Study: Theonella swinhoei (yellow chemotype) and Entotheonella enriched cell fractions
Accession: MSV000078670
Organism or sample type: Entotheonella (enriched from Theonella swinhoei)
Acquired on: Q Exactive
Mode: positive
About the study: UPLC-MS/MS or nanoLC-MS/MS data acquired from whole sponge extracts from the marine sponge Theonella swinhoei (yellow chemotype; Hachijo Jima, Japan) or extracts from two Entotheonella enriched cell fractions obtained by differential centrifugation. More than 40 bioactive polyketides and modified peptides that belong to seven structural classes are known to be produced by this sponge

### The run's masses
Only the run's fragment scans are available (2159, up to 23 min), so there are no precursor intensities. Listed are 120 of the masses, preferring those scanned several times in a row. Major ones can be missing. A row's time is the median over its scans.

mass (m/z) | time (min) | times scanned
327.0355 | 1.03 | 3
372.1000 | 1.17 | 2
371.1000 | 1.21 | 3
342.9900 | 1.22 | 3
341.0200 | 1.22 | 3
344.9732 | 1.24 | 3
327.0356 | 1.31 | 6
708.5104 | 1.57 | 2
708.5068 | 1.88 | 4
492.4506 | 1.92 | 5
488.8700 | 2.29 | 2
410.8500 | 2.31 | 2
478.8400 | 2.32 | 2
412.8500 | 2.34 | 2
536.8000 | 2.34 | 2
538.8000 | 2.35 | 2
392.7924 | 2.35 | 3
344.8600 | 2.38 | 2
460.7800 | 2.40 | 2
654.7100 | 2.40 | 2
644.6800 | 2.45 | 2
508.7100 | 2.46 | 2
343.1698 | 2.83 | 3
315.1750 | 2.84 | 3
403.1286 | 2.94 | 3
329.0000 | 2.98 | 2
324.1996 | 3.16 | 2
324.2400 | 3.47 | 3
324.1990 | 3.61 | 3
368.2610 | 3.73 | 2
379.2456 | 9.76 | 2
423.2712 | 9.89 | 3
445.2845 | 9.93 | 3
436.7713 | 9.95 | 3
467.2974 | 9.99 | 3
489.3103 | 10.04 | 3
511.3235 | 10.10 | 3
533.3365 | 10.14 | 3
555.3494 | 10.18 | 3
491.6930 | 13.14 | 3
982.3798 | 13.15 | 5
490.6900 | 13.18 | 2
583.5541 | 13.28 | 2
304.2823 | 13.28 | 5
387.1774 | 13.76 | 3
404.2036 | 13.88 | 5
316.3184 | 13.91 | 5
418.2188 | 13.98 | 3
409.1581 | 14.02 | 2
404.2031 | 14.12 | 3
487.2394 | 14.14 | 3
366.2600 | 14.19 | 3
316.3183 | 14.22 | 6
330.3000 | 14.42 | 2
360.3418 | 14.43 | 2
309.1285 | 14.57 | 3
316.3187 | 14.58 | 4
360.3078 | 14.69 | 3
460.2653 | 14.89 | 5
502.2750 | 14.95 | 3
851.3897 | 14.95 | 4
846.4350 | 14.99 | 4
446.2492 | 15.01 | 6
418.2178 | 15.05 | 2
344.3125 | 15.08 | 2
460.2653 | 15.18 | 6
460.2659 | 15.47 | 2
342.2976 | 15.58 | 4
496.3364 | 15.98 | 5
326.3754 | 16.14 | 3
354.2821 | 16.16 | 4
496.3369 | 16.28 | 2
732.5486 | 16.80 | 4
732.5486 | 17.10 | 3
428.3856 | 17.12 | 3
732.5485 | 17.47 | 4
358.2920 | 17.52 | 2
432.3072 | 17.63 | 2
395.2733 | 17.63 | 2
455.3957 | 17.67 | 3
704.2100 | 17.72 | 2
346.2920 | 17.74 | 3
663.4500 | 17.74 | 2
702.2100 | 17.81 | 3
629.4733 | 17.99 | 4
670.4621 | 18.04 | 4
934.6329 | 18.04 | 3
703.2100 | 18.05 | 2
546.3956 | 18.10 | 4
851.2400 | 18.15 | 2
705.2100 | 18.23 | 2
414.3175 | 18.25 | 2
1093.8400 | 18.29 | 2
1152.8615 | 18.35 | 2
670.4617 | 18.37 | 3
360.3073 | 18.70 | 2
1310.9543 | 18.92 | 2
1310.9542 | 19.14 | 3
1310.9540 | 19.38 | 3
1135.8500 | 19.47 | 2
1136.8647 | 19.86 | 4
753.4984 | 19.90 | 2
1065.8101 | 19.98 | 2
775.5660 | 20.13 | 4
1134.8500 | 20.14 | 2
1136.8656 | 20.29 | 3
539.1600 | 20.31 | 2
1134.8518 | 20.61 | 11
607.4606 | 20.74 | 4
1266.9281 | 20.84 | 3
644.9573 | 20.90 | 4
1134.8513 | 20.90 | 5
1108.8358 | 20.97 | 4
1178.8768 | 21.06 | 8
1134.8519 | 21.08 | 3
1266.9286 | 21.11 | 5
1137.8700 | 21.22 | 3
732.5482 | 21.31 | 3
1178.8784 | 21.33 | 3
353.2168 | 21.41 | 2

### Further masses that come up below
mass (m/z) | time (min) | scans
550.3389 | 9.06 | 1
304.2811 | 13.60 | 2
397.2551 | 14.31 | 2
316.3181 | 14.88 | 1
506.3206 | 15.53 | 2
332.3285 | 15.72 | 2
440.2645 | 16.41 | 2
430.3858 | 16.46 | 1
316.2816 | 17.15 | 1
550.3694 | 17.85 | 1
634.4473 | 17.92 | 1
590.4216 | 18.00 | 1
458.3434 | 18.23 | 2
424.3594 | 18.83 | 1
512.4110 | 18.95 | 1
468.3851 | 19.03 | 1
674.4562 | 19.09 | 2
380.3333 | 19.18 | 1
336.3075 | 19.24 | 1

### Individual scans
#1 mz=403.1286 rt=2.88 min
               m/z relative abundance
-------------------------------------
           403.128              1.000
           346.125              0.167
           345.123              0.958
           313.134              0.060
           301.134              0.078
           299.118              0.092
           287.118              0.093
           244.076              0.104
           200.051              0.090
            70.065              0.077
C14H24N2O10, seen as [M+Na]+. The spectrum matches EGTA, O=C(O)CN(CCOCCOCCN(CC(=O)O)CC(=O)O)CC(=O)O (MSI level 2). No standard was run, so an isomer is possible. (Organic acids and derivatives > Carboxylic acids and derivatives).
Peak assignments:
- 70.065: C4H8N+
- 200.051: C6H11NNaO5+
- 299.118: C11H20N2NaO6+
- 301.134: C11H22N2NaO6+
- 313.134: C12H22N2NaO6+
- 345.123: C12H22N2NaO8+
- 403.128: precursor

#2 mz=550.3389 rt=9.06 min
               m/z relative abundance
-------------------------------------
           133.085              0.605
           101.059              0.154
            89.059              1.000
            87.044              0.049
[M+NH4]+ of C23H48O13; a weak lead is OCCOCCOCCOCC(COCCOCCO)(COCCOCCO)COCCOCCO or something close to it. Confidence 0.51.
Peak assignments:
- 87.044: C4H7O2+
- 89.059: C4H9O2+
- 101.059: C5H9O2+
- 133.085: C6H13O3+

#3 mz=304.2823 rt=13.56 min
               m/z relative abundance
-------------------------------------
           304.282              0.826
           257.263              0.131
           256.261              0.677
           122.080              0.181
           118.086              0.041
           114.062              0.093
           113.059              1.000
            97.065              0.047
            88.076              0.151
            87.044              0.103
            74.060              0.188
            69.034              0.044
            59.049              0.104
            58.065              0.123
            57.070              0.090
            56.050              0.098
[M+H]+ of C17H37NO3; a weak lead is N,N-bis(2-hydroxyethyl)tridecan-1-amine oxide, CCCCCCCCCCCCC[N+]([O-])(CCO)CCO or something close to it. Confidence 0.58. Class: Organonitrogen compounds.
Peak assignments:
- 56.050: C3H6N+
- 57.070: C4H9+
- 58.065: C3H8N+
- 59.049: C3H7O+
- 69.034: C4H5O+
- 74.060: C3H8NO+
- 87.044: C4H7O2+
- 88.076: C4H10NO+
- 97.065: C6H9O+
- 113.059: C6H9O2+
- 118.086: C5H12NO2+
- 122.080: C4H12NO3+
- 256.261: C16H34NO+
- 304.282: precursor

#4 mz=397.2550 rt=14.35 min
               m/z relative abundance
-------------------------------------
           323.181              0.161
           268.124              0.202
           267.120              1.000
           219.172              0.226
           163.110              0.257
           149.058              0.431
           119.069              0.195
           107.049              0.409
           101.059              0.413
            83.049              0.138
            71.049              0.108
Tentatively CC(C)(C)c1cc(CCC(=O)OCC(CO)(CO)CO)cc(C(C)(C)C)c1O (C22H36O6, [M+H]+). Confidence 0.70.
Peak assignments:
- 71.049: C4H7O+
- 83.049: C5H7O+
- 101.059: C5H9O2+
- 107.049: C7H7O+
- 119.069: C5H11O3+
- 149.058: C9H9O2+
- 163.110: C11H15O+
- 219.172: C15H23O+
- 267.120: C14H19O5+
Candidates for C22H36O6 [M+H]+, with the chance of each:
- CC(C)(C)c1cc(CCC(=O)OCC(CO)(CO)CO)cc(C(C)(C)C)c1O 70%
- CC(C)(C)c1cc(CCC(=O)C(O)C(CO)(CO)CO)cc(C(C)(C)C)c1O 3%
- something else 27%

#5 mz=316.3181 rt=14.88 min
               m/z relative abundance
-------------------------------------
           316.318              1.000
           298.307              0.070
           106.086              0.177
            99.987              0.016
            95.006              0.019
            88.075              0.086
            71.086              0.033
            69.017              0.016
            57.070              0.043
[M+H]+ of C19H41NO2; a weak lead is 2-[2-hydroxyethyl(pentadecyl)amino]ethanol, CCCCCCCCCCCCCCCN(CCO)CCO or something close to it. Confidence 0.53.
Peak assignments:
- 57.070: C4H9+
- 71.086: C5H11+
- 88.075: C4H10NO+
- 106.086: C4H12NO2+
- 298.307: C19H40NO+
- 316.318: precursor

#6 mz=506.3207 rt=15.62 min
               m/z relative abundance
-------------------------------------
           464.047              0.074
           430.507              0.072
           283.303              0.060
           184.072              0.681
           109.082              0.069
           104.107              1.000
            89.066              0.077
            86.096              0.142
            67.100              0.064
Lipid: LPC 17:2 (C25H48NO7P, [M+H]+). Double-bond position and branching are not determined.
Peak assignments:
- 86.096: C5H12N+
- 104.107: C5H14NO+
- 184.072: C5H15NO4P+

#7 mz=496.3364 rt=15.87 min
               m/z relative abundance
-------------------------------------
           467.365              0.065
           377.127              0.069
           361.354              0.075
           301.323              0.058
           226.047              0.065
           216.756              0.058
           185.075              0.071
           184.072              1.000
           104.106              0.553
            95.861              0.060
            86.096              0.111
LPC 16:0, C24H50NO7P, [M+H]+; lysophosphatidylcholine by its class-specific fragments.
Peak assignments:
- 86.096: C5H12N+
- 104.106: C5H14NO+
- 184.072: C5H15NO4P+
- 226.047: C6H13NO6P+

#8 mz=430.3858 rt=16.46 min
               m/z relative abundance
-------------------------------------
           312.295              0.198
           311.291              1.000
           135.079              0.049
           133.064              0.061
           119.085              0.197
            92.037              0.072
[M]+ of C25H52NO4; a weak lead is bis(2-hydroxyethyl)-methyl-(2-octadecanoyloxyethyl)azanium, CCCCCCCCCCCCCCCCCC(=O)OCC[N+](C)(CCO)CCO or something close to it. Confidence 0.59.
Peak assignments:
- 119.085: C9H11+
- 133.064: C9H9O+
- 135.079: C9H11O+
- 311.291: C20H39O2+

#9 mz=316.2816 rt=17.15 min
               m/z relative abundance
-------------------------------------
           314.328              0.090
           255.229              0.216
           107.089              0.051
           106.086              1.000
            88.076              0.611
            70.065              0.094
[M+H]+ of C18H37NO3; probably N,N-bis(2-hydroxyethyl)tetradecanamide, CCCCCCCCCCCCCC(=O)N(CCO)CCO or a near isomer. Confidence 0.73. Class: Fatty Acyls.
Peak assignments:
- 70.065: C4H8N+
- 88.076: C4H10NO+
- 106.086: C4H12NO2+
- 255.229: C16H31O2+

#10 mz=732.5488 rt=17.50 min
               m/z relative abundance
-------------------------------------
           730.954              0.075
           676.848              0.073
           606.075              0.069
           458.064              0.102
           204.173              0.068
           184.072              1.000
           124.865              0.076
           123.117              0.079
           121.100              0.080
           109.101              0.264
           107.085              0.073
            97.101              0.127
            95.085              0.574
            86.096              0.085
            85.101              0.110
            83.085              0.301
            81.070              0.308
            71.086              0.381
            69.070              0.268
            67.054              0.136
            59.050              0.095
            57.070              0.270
Level 3: PC 32:1 | C40H78NO8P | [M+H]+.
Peak assignments:
- 57.070: C4H9+
- 59.050: C3H7O+
- 67.054: C5H7+
- 69.070: C5H9+
- 71.086: C5H11+
- 81.070: C6H9+
- 83.085: C6H11+
- 85.101: C6H13+
- 86.096: C5H12N+
- 95.085: C7H11+
- 97.101: C7H13+
- 107.085: C8H11+
- 109.101: C8H13+
- 121.100: C9H13+
- 123.117: C9H15+
- 184.072: C5H15NO4P+
- 204.173: C14H22N+

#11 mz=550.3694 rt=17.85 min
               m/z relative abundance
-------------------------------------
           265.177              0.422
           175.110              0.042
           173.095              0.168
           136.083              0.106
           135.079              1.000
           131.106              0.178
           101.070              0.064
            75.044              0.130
Tentatively CCCCOCCOCC(O)COc1ccc(C(C)(C)c2ccc(OCC(O)COCCCC)cc2)cc1 (C31H48O7, [M+NH4]+). Confidence 0.67. Class: Benzene and substituted derivatives.
Peak assignments:
- 75.044: C3H7O2+
- 131.106: C7H15O2+
- 135.079: C9H11O+
- 173.095: C12H13O+
- 175.110: C12H15O+
- 265.177: C16H25O3+
Candidates for C31H48O7 [M+NH4]+, with the chance of each:
- CCCCOCCOCC(O)COc1ccc(C(C)(C)c2ccc(OCC(O)COCCCC)cc2)cc1 67%
- something else 33%

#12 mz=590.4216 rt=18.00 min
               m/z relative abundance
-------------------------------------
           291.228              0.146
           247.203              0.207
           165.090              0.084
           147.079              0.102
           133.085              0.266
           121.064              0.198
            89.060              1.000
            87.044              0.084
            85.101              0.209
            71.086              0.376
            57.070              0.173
[M+NH4]+ of C31H56O9; a weak lead is CCCCCCCCCc1ccc(OCCOCCOCCOCCOCCOCCOCCOCCO)cc1 or something close to it. Confidence 0.53. Class: Phenol ethers.
Peak assignments:
- 57.070: C4H9+
- 71.086: C5H11+
- 85.101: C6H13+
- 87.044: C4H7O2+
- 121.064: C8H9O+
- 147.079: C10H11O+
- 165.090: C10H13O2+
- 247.203: C17H27O+
Candidates for C31H56O9 [M+NH4]+, with the chance of each:
- CCCCCCCCCc1ccc(OCCOCCOCCOCCOCCOCCOCCOCCO)cc1 42%
- CCCCCCC(C)(C)c1ccc(OCCOCCOCCOCCOCCOCCOCCOCCO)cc1 7%
- CCC(C)CCC(CC)c1ccc(OCCOCCOCCOCCOCCOCCOCCOCCO)cc1 3%
- something else 48%

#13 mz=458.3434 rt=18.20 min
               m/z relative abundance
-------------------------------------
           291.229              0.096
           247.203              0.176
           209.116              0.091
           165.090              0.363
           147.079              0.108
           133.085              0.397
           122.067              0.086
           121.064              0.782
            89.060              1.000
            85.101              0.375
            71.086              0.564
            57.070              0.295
[M+NH4]+ of C25H44O6; a weak lead is CCCCCCCCCc1ccc(OCCOCCOCCOCCOCCO)cc1 or something close to it. Confidence 0.51. Class: Benzene and substituted derivatives.
Peak assignments:
- 57.070: C4H9+
- 71.086: C5H11+
- 85.101: C6H13+
- 121.064: C8H9O+
- 147.079: C10H11O+
- 165.090: C10H13O2+
- 209.116: C12H17O3+
- 247.203: C17H27O+
Candidates for C25H44O6 [M+NH4]+, with the chance of each:
- CCCCCCCCCc1ccc(OCCOCCOCCOCCOCCO)cc1 17%
- CCCCCCC(C)(C)c1ccc(OCCOCCOCCOCCOCCO)cc1 13%
- something else 70%

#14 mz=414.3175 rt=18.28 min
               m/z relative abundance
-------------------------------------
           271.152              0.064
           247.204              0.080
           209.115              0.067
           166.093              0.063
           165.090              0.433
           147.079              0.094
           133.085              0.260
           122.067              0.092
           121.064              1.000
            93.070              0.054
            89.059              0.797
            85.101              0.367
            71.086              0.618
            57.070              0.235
[M+NH4]+ of C23H40O5; a weak lead is nonoxynol 4, CCCCCCCCCc1ccc(OCCOCCOCCOCCO)cc1 or something close to it. Confidence 0.51.
Peak assignments:
- 57.070: C4H9+
- 71.086: C5H11+
- 85.101: C6H13+
- 93.070: C7H9+
- 121.064: C8H9O+
- 147.079: C10H11O+
- 165.090: C10H13O2+
- 271.152: C14H23O5+

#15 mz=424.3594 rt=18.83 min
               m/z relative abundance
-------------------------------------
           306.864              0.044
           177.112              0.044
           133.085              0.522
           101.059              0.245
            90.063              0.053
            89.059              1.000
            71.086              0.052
[M+NH4]+ of C22H46O6; a weak lead is Laureth-5, CCCCCCCCCCCCOCCOCCOCCOCCOCCO or something close to it. Confidence 0.69. Class: Organooxygen compounds.
Peak assignments:
- 71.086: C5H11+
- 101.059: C5H9O2+

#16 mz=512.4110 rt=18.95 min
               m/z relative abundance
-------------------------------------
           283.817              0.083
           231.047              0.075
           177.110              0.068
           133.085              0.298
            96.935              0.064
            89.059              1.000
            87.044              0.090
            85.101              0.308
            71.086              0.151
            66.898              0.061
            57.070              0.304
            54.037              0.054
[M+NH4]+ of C26H54O8; a weak lead is Dodecylheptaglycol, CCCCCCCCCCCCOCCOCCOCCOCCOCCOCCOCCO or something close to it. Confidence 0.51. Class: Organooxygen compounds.
Peak assignments:
- 57.070: C4H9+
- 71.086: C5H11+
- 85.101: C6H13+
- 87.044: C4H7O2+
- 89.059: C4H9O2+
- 133.085: C6H13O3+
- 177.110: C8H17O4+

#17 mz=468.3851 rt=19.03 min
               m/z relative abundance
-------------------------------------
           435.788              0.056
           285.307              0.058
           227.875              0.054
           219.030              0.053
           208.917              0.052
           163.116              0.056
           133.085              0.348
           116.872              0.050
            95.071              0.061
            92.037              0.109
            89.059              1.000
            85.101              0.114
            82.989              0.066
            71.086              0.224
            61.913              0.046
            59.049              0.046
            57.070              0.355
[M+NH4]+ of C24H50O7; a weak lead is Hexaethylene glycol monododecyl ether, CCCCCCCCCCCCOCCOCCOCCOCCOCCOCCO or something close to it. Confidence 0.57. Class: Organooxygen compounds.
Peak assignments:
- 57.070: C4H9+
- 59.049: C3H7O+
- 71.086: C5H11+
- 85.101: C6H13+

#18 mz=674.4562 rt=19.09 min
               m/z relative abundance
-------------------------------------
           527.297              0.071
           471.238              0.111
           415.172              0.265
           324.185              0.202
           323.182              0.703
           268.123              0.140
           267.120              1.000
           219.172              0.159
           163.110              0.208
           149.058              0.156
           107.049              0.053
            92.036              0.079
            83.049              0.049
Likely CC(C)(C)c1cc(CCC(=O)OCC(CO)(CO)COC(=O)CCc2cc(C(C)(C)C)c(O)c(C(C)(C)C)c2)cc(C(C)(C)C)c1O (C39H60O8, [M+NH4]+). Confidence 0.74. Class: Benzene and substituted derivatives.
Peak assignments:
- 83.049: C5H7O+
- 107.049: C7H7O+ hydroxybenzyl
- 149.058: C9H9O2+
- 163.110: C11H15O+
- 267.120: C14H19O5+
- 323.182: C18H27O5+
Candidates for C39H60O8 [M+NH4]+, with the chance of each:
- CC(C)(C)c1cc(CCC(=O)OCC(CO)(CO)COC(=O)CCc2cc(C(C)(C)C)c(O)c(C(C)(C)C)c2)cc(C(C)(C)C)c1O 74%
- something else 26%

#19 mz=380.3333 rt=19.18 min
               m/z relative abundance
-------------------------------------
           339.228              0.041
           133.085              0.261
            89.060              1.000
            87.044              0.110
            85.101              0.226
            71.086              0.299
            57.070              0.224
[M+NH4]+ of C20H42O5; probably 3,6,9,12-Tetraoxatetracosan-1-ol, CCCCCCCCCCCCOCCOCCOCCOCCO or a near isomer. Confidence 0.79. Class: Organooxygen compounds.
Peak assignments:
- 57.070: C4H9+
- 71.086: C5H11+
- 85.101: C6H13+
- 87.044: C4H7O2+

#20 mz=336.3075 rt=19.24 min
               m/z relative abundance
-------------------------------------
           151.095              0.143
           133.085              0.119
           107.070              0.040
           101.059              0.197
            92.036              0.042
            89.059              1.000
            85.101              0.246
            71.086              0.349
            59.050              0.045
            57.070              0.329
[M+NH4]+ of C18H38O4; probably Triethylene Glycol Monododecyl Ether, CCCCCCCCCCCCOCCOCCOCCO or a near isomer. Confidence 0.75. Class: Organooxygen compounds.
Peak assignments:
- 57.070: C4H9+
- 59.050: C3H7O+
- 71.086: C5H11+
- 85.101: C6H13+
- 101.059: C5H9O2+
- 107.070: C4H11O3+
- 151.095: C6H15O4+

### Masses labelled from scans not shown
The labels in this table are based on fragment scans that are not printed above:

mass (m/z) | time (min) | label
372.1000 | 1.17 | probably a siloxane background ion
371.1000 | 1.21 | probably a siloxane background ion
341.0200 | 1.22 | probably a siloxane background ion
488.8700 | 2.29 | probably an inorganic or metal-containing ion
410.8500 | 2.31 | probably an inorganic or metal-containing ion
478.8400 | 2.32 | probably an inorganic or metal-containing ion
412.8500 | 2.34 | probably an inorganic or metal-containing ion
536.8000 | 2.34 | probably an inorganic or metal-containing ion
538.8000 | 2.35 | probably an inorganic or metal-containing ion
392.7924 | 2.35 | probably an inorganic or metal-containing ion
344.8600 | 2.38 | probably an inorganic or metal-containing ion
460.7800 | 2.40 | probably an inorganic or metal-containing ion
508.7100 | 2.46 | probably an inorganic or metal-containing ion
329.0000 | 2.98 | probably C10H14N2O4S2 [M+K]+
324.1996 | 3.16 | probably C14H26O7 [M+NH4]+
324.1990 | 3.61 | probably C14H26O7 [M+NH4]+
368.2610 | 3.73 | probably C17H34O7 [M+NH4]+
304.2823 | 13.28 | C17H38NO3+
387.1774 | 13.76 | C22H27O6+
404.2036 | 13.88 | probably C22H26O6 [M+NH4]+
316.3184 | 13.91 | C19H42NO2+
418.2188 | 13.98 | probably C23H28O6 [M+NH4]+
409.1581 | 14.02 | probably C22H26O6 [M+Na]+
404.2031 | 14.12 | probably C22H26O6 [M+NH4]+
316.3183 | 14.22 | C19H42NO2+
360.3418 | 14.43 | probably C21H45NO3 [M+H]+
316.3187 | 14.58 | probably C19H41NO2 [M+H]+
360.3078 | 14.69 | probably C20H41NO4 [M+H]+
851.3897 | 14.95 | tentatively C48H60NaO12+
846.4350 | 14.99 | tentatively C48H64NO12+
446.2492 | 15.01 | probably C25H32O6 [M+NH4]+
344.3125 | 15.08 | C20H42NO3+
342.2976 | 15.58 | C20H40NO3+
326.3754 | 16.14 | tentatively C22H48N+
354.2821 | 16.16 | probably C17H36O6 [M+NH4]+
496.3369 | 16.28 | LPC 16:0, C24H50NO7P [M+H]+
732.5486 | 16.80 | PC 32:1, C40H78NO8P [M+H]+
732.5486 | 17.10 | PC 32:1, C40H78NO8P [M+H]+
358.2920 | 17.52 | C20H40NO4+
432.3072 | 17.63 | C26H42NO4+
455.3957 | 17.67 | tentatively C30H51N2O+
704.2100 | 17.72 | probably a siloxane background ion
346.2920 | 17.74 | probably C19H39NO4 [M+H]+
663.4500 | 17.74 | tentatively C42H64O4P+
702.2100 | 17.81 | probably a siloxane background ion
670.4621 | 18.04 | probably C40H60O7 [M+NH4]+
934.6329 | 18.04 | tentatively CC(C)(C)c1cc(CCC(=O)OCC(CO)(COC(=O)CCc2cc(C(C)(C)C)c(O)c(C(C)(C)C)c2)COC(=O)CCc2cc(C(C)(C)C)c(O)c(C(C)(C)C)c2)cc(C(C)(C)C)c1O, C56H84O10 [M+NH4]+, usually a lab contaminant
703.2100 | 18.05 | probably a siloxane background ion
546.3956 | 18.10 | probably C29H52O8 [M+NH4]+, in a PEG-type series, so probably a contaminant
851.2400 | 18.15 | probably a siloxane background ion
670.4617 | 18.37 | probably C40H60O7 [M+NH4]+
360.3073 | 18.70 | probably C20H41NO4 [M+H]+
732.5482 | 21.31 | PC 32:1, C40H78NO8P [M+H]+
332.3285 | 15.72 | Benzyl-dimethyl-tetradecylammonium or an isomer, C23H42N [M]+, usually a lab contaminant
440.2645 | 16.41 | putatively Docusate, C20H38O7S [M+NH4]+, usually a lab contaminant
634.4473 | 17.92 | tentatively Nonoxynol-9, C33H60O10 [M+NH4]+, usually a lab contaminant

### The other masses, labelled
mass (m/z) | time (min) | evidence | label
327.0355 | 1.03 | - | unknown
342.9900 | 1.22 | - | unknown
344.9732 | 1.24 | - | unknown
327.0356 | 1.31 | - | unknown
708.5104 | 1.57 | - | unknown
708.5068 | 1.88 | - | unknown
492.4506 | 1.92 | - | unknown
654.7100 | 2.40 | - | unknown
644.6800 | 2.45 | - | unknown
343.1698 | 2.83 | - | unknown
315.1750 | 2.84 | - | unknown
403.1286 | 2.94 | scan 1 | putatively EGTA, C14H24N2O10 [M+Na]+, usually a lab contaminant
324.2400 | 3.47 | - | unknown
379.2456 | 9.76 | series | probably a PEG-type polymer or detergent, in a series with steps of C2H4O
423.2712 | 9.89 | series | probably a PEG-type polymer or detergent, in a series with steps of C2H4O
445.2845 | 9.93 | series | probably a PEG-type polymer or detergent, in a series with steps of C2H4O
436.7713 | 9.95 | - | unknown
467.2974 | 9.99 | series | probably a PEG-type polymer or detergent, in a series with steps of C2H4O
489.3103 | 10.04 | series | probably a PEG-type polymer or detergent, in a series with steps of C2H4O
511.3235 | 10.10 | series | probably a PEG-type polymer or detergent, in a series with steps of C2H4O
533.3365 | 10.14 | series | probably a PEG-type polymer or detergent, in a series with steps of C2H4O
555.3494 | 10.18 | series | probably a PEG-type polymer or detergent, in a series with steps of C2H4O
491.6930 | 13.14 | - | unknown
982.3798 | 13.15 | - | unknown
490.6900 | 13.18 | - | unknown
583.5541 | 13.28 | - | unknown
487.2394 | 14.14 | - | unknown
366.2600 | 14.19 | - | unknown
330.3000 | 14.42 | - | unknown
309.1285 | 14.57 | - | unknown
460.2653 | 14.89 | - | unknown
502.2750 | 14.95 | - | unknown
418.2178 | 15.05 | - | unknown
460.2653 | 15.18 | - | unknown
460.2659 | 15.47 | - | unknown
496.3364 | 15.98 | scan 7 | LPC 16:0, C24H50NO7P [M+H]+
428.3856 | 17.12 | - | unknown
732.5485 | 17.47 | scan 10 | PC 32:1, C40H78NO8P [M+H]+
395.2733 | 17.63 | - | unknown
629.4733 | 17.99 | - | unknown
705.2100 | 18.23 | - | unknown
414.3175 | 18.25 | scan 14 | tentatively nonoxynol 4 or an isomer, C23H40O5 [M+NH4]+, usually a lab contaminant
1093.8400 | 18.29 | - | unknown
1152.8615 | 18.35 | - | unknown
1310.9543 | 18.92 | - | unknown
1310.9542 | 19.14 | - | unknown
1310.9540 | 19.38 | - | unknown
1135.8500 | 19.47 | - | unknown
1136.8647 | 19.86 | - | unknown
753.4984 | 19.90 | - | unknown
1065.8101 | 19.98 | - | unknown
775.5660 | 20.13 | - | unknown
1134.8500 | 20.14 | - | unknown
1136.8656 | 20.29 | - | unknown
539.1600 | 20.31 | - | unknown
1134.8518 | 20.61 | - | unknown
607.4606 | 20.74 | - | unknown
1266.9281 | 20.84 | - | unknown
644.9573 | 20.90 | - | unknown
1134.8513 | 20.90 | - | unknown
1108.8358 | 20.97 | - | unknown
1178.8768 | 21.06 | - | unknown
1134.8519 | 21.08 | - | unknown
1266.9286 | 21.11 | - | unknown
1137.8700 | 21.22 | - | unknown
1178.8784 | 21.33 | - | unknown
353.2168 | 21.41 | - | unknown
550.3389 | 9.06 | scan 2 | tentatively OCCOCCOCCOCC(COCCOCCO)(COCCOCCO)COCCOCCO or an isomer, C23H48O13 [M+NH4]+, usually a lab contaminant
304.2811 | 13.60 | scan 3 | tentatively N,N-bis(2-hydroxyethyl)tridecan-1-amine oxide or an isomer, C17H37NO3 [M+H]+, usually a lab contaminant
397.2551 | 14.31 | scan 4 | tentatively CC(C)(C)c1cc(CCC(=O)OCC(CO)(CO)CO)cc(C(C)(C)C)c1O, C22H36O6 [M+H]+, usually a lab contaminant
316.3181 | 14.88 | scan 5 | tentatively 2-[2-hydroxyethyl(pentadecyl)amino]ethanol or an isomer, C19H41NO2 [M+H]+, usually a lab contaminant
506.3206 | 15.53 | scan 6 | LPC 17:2, C25H48NO7P [M+H]+
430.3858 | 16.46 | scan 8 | tentatively bis(2-hydroxyethyl)-methyl-(2-octadecanoyloxyethyl)azanium or an isomer, C25H52NO4 [M]+, usually a lab contaminant
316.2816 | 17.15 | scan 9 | likely N,N-bis(2-hydroxyethyl)tetradecanamide or an isomer, C18H37NO3 [M+H]+, usually a lab contaminant
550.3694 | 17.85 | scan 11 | tentatively CCCCOCCOCC(O)COc1ccc(C(C)(C)c2ccc(OCC(O)COCCCC)cc2)cc1, C31H48O7 [M+NH4]+, usually a lab contaminant
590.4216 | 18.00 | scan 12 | tentatively CCCCCCCCCc1ccc(OCCOCCOCCOCCOCCOCCOCCOCCO)cc1 or an isomer, C31H56O9 [M+NH4]+, usually a lab contaminant
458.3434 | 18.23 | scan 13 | tentatively CCCCCCCCCc1ccc(OCCOCCOCCOCCOCCO)cc1 or an isomer, C25H44O6 [M+NH4]+, usually a lab contaminant
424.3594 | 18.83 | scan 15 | tentatively Laureth-5 or an isomer, C22H46O6 [M+NH4]+, usually a lab contaminant
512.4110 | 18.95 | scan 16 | tentatively Dodecylheptaglycol or an isomer, C26H54O8 [M+NH4]+, usually a lab contaminant
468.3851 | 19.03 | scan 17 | tentatively Hexaethylene glycol monododecyl ether or an isomer, C24H50O7 [M+NH4]+, usually a lab contaminant
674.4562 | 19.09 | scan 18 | likely CC(C)(C)c1cc(CCC(=O)OCC(CO)(CO)COC(=O)CCc2cc(C(C)(C)C)c(O)c(C(C)(C)C)c2)cc(C(C)(C)C)c1O, C39H60O8 [M+NH4]+, usually a lab contaminant
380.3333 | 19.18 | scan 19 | likely 3,6,9,12-Tetraoxatetracosan-1-ol or an isomer, C20H42O5 [M+NH4]+, usually a lab contaminant
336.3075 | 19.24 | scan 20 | likely Triethylene Glycol Monododecyl Ether or an isomer, C18H38O4 [M+NH4]+, usually a lab contaminant

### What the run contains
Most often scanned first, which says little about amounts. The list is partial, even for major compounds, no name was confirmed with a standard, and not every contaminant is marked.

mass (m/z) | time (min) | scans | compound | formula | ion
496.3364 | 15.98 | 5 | LPC 16:0 | C24H50NO7P | [M+H]+
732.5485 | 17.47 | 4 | PC 32:1 | C40H78NO8P | [M+H]+
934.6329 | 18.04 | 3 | tentatively CC(C)(C)c1cc(CCC(=O)OCC(CO)(COC(=O)CCc2cc(C(C)(C)C)c(O)c(C(C)(C)C)c2)COC(=O)CCc2cc(C(C)(C)C)c(O)c(C(C)(C)C)c2)cc(C(C)(C)C)c1O, usually a lab contaminant | C56H84O10 | [M+NH4]+
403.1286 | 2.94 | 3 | putatively EGTA, usually a lab contaminant | C14H24N2O10 | [M+Na]+
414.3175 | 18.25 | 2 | tentatively nonoxynol 4 or an isomer, usually a lab contaminant | C23H40O5 | [M+NH4]+
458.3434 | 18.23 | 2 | tentatively CCCCCCCCCc1ccc(OCCOCCOCCOCCOCCO)cc1 or an isomer, usually a lab contaminant | C25H44O6 | [M+NH4]+
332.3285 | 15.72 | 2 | Benzyl-dimethyl-tetradecylammonium or an isomer, usually a lab contaminant | C23H42N | [M]+
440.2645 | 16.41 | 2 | putatively Docusate, usually a lab contaminant | C20H38O7S | [M+NH4]+
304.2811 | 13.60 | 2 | tentatively N,N-bis(2-hydroxyethyl)tridecan-1-amine oxide or an isomer, usually a lab contaminant | C17H37NO3 | [M+H]+
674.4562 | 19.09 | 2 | likely CC(C)(C)c1cc(CCC(=O)OCC(CO)(CO)COC(=O)CCc2cc(C(C)(C)C)c(O)c(C(C)(C)C)c2)cc(C(C)(C)C)c1O, usually a lab contaminant | C39H60O8 | [M+NH4]+
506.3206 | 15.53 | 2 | LPC 17:2 | C25H48NO7P | [M+H]+
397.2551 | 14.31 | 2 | tentatively CC(C)(C)c1cc(CCC(=O)OCC(CO)(CO)CO)cc(C(C)(C)C)c1O, usually a lab contaminant | C22H36O6 | [M+H]+
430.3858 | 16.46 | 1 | tentatively bis(2-hydroxyethyl)-methyl-(2-octadecanoyloxyethyl)azanium or an isomer, usually a lab contaminant | C25H52NO4 | [M]+
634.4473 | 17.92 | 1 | tentatively Nonoxynol-9, usually a lab contaminant | C33H60O10 | [M+NH4]+
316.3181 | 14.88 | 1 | tentatively 2-[2-hydroxyethyl(pentadecyl)amino]ethanol or an isomer, usually a lab contaminant | C19H41NO2 | [M+H]+
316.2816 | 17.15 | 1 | likely N,N-bis(2-hydroxyethyl)tetradecanamide or an isomer, usually a lab contaminant | C18H37NO3 | [M+H]+
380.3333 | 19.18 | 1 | likely 3,6,9,12-Tetraoxatetracosan-1-ol or an isomer, usually a lab contaminant | C20H42O5 | [M+NH4]+
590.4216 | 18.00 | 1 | tentatively CCCCCCCCCc1ccc(OCCOCCOCCOCCOCCOCCOCCOCCO)cc1 or an isomer, usually a lab contaminant | C31H56O9 | [M+NH4]+
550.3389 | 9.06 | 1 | tentatively OCCOCCOCCOCC(COCCOCCO)(COCCOCCO)COCCOCCO or an isomer, usually a lab contaminant | C23H48O13 | [M+NH4]+
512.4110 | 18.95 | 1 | tentatively Dodecylheptaglycol or an isomer, usually a lab contaminant | C26H54O8 | [M+NH4]+
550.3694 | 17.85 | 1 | tentatively CCCCOCCOCC(O)COc1ccc(C(C)(C)c2ccc(OCC(O)COCCCC)cc2)cc1, usually a lab contaminant | C31H48O7 | [M+NH4]+
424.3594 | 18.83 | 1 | tentatively Laureth-5 or an isomer, usually a lab contaminant | C22H46O6 | [M+NH4]+
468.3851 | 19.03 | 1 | tentatively Hexaethylene glycol monododecyl ether or an isomer, usually a lab contaminant | C24H50O7 | [M+NH4]+
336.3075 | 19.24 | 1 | likely Triethylene Glycol Monododecyl Ether or an isomer, usually a lab contaminant | C18H38O4 | [M+NH4]+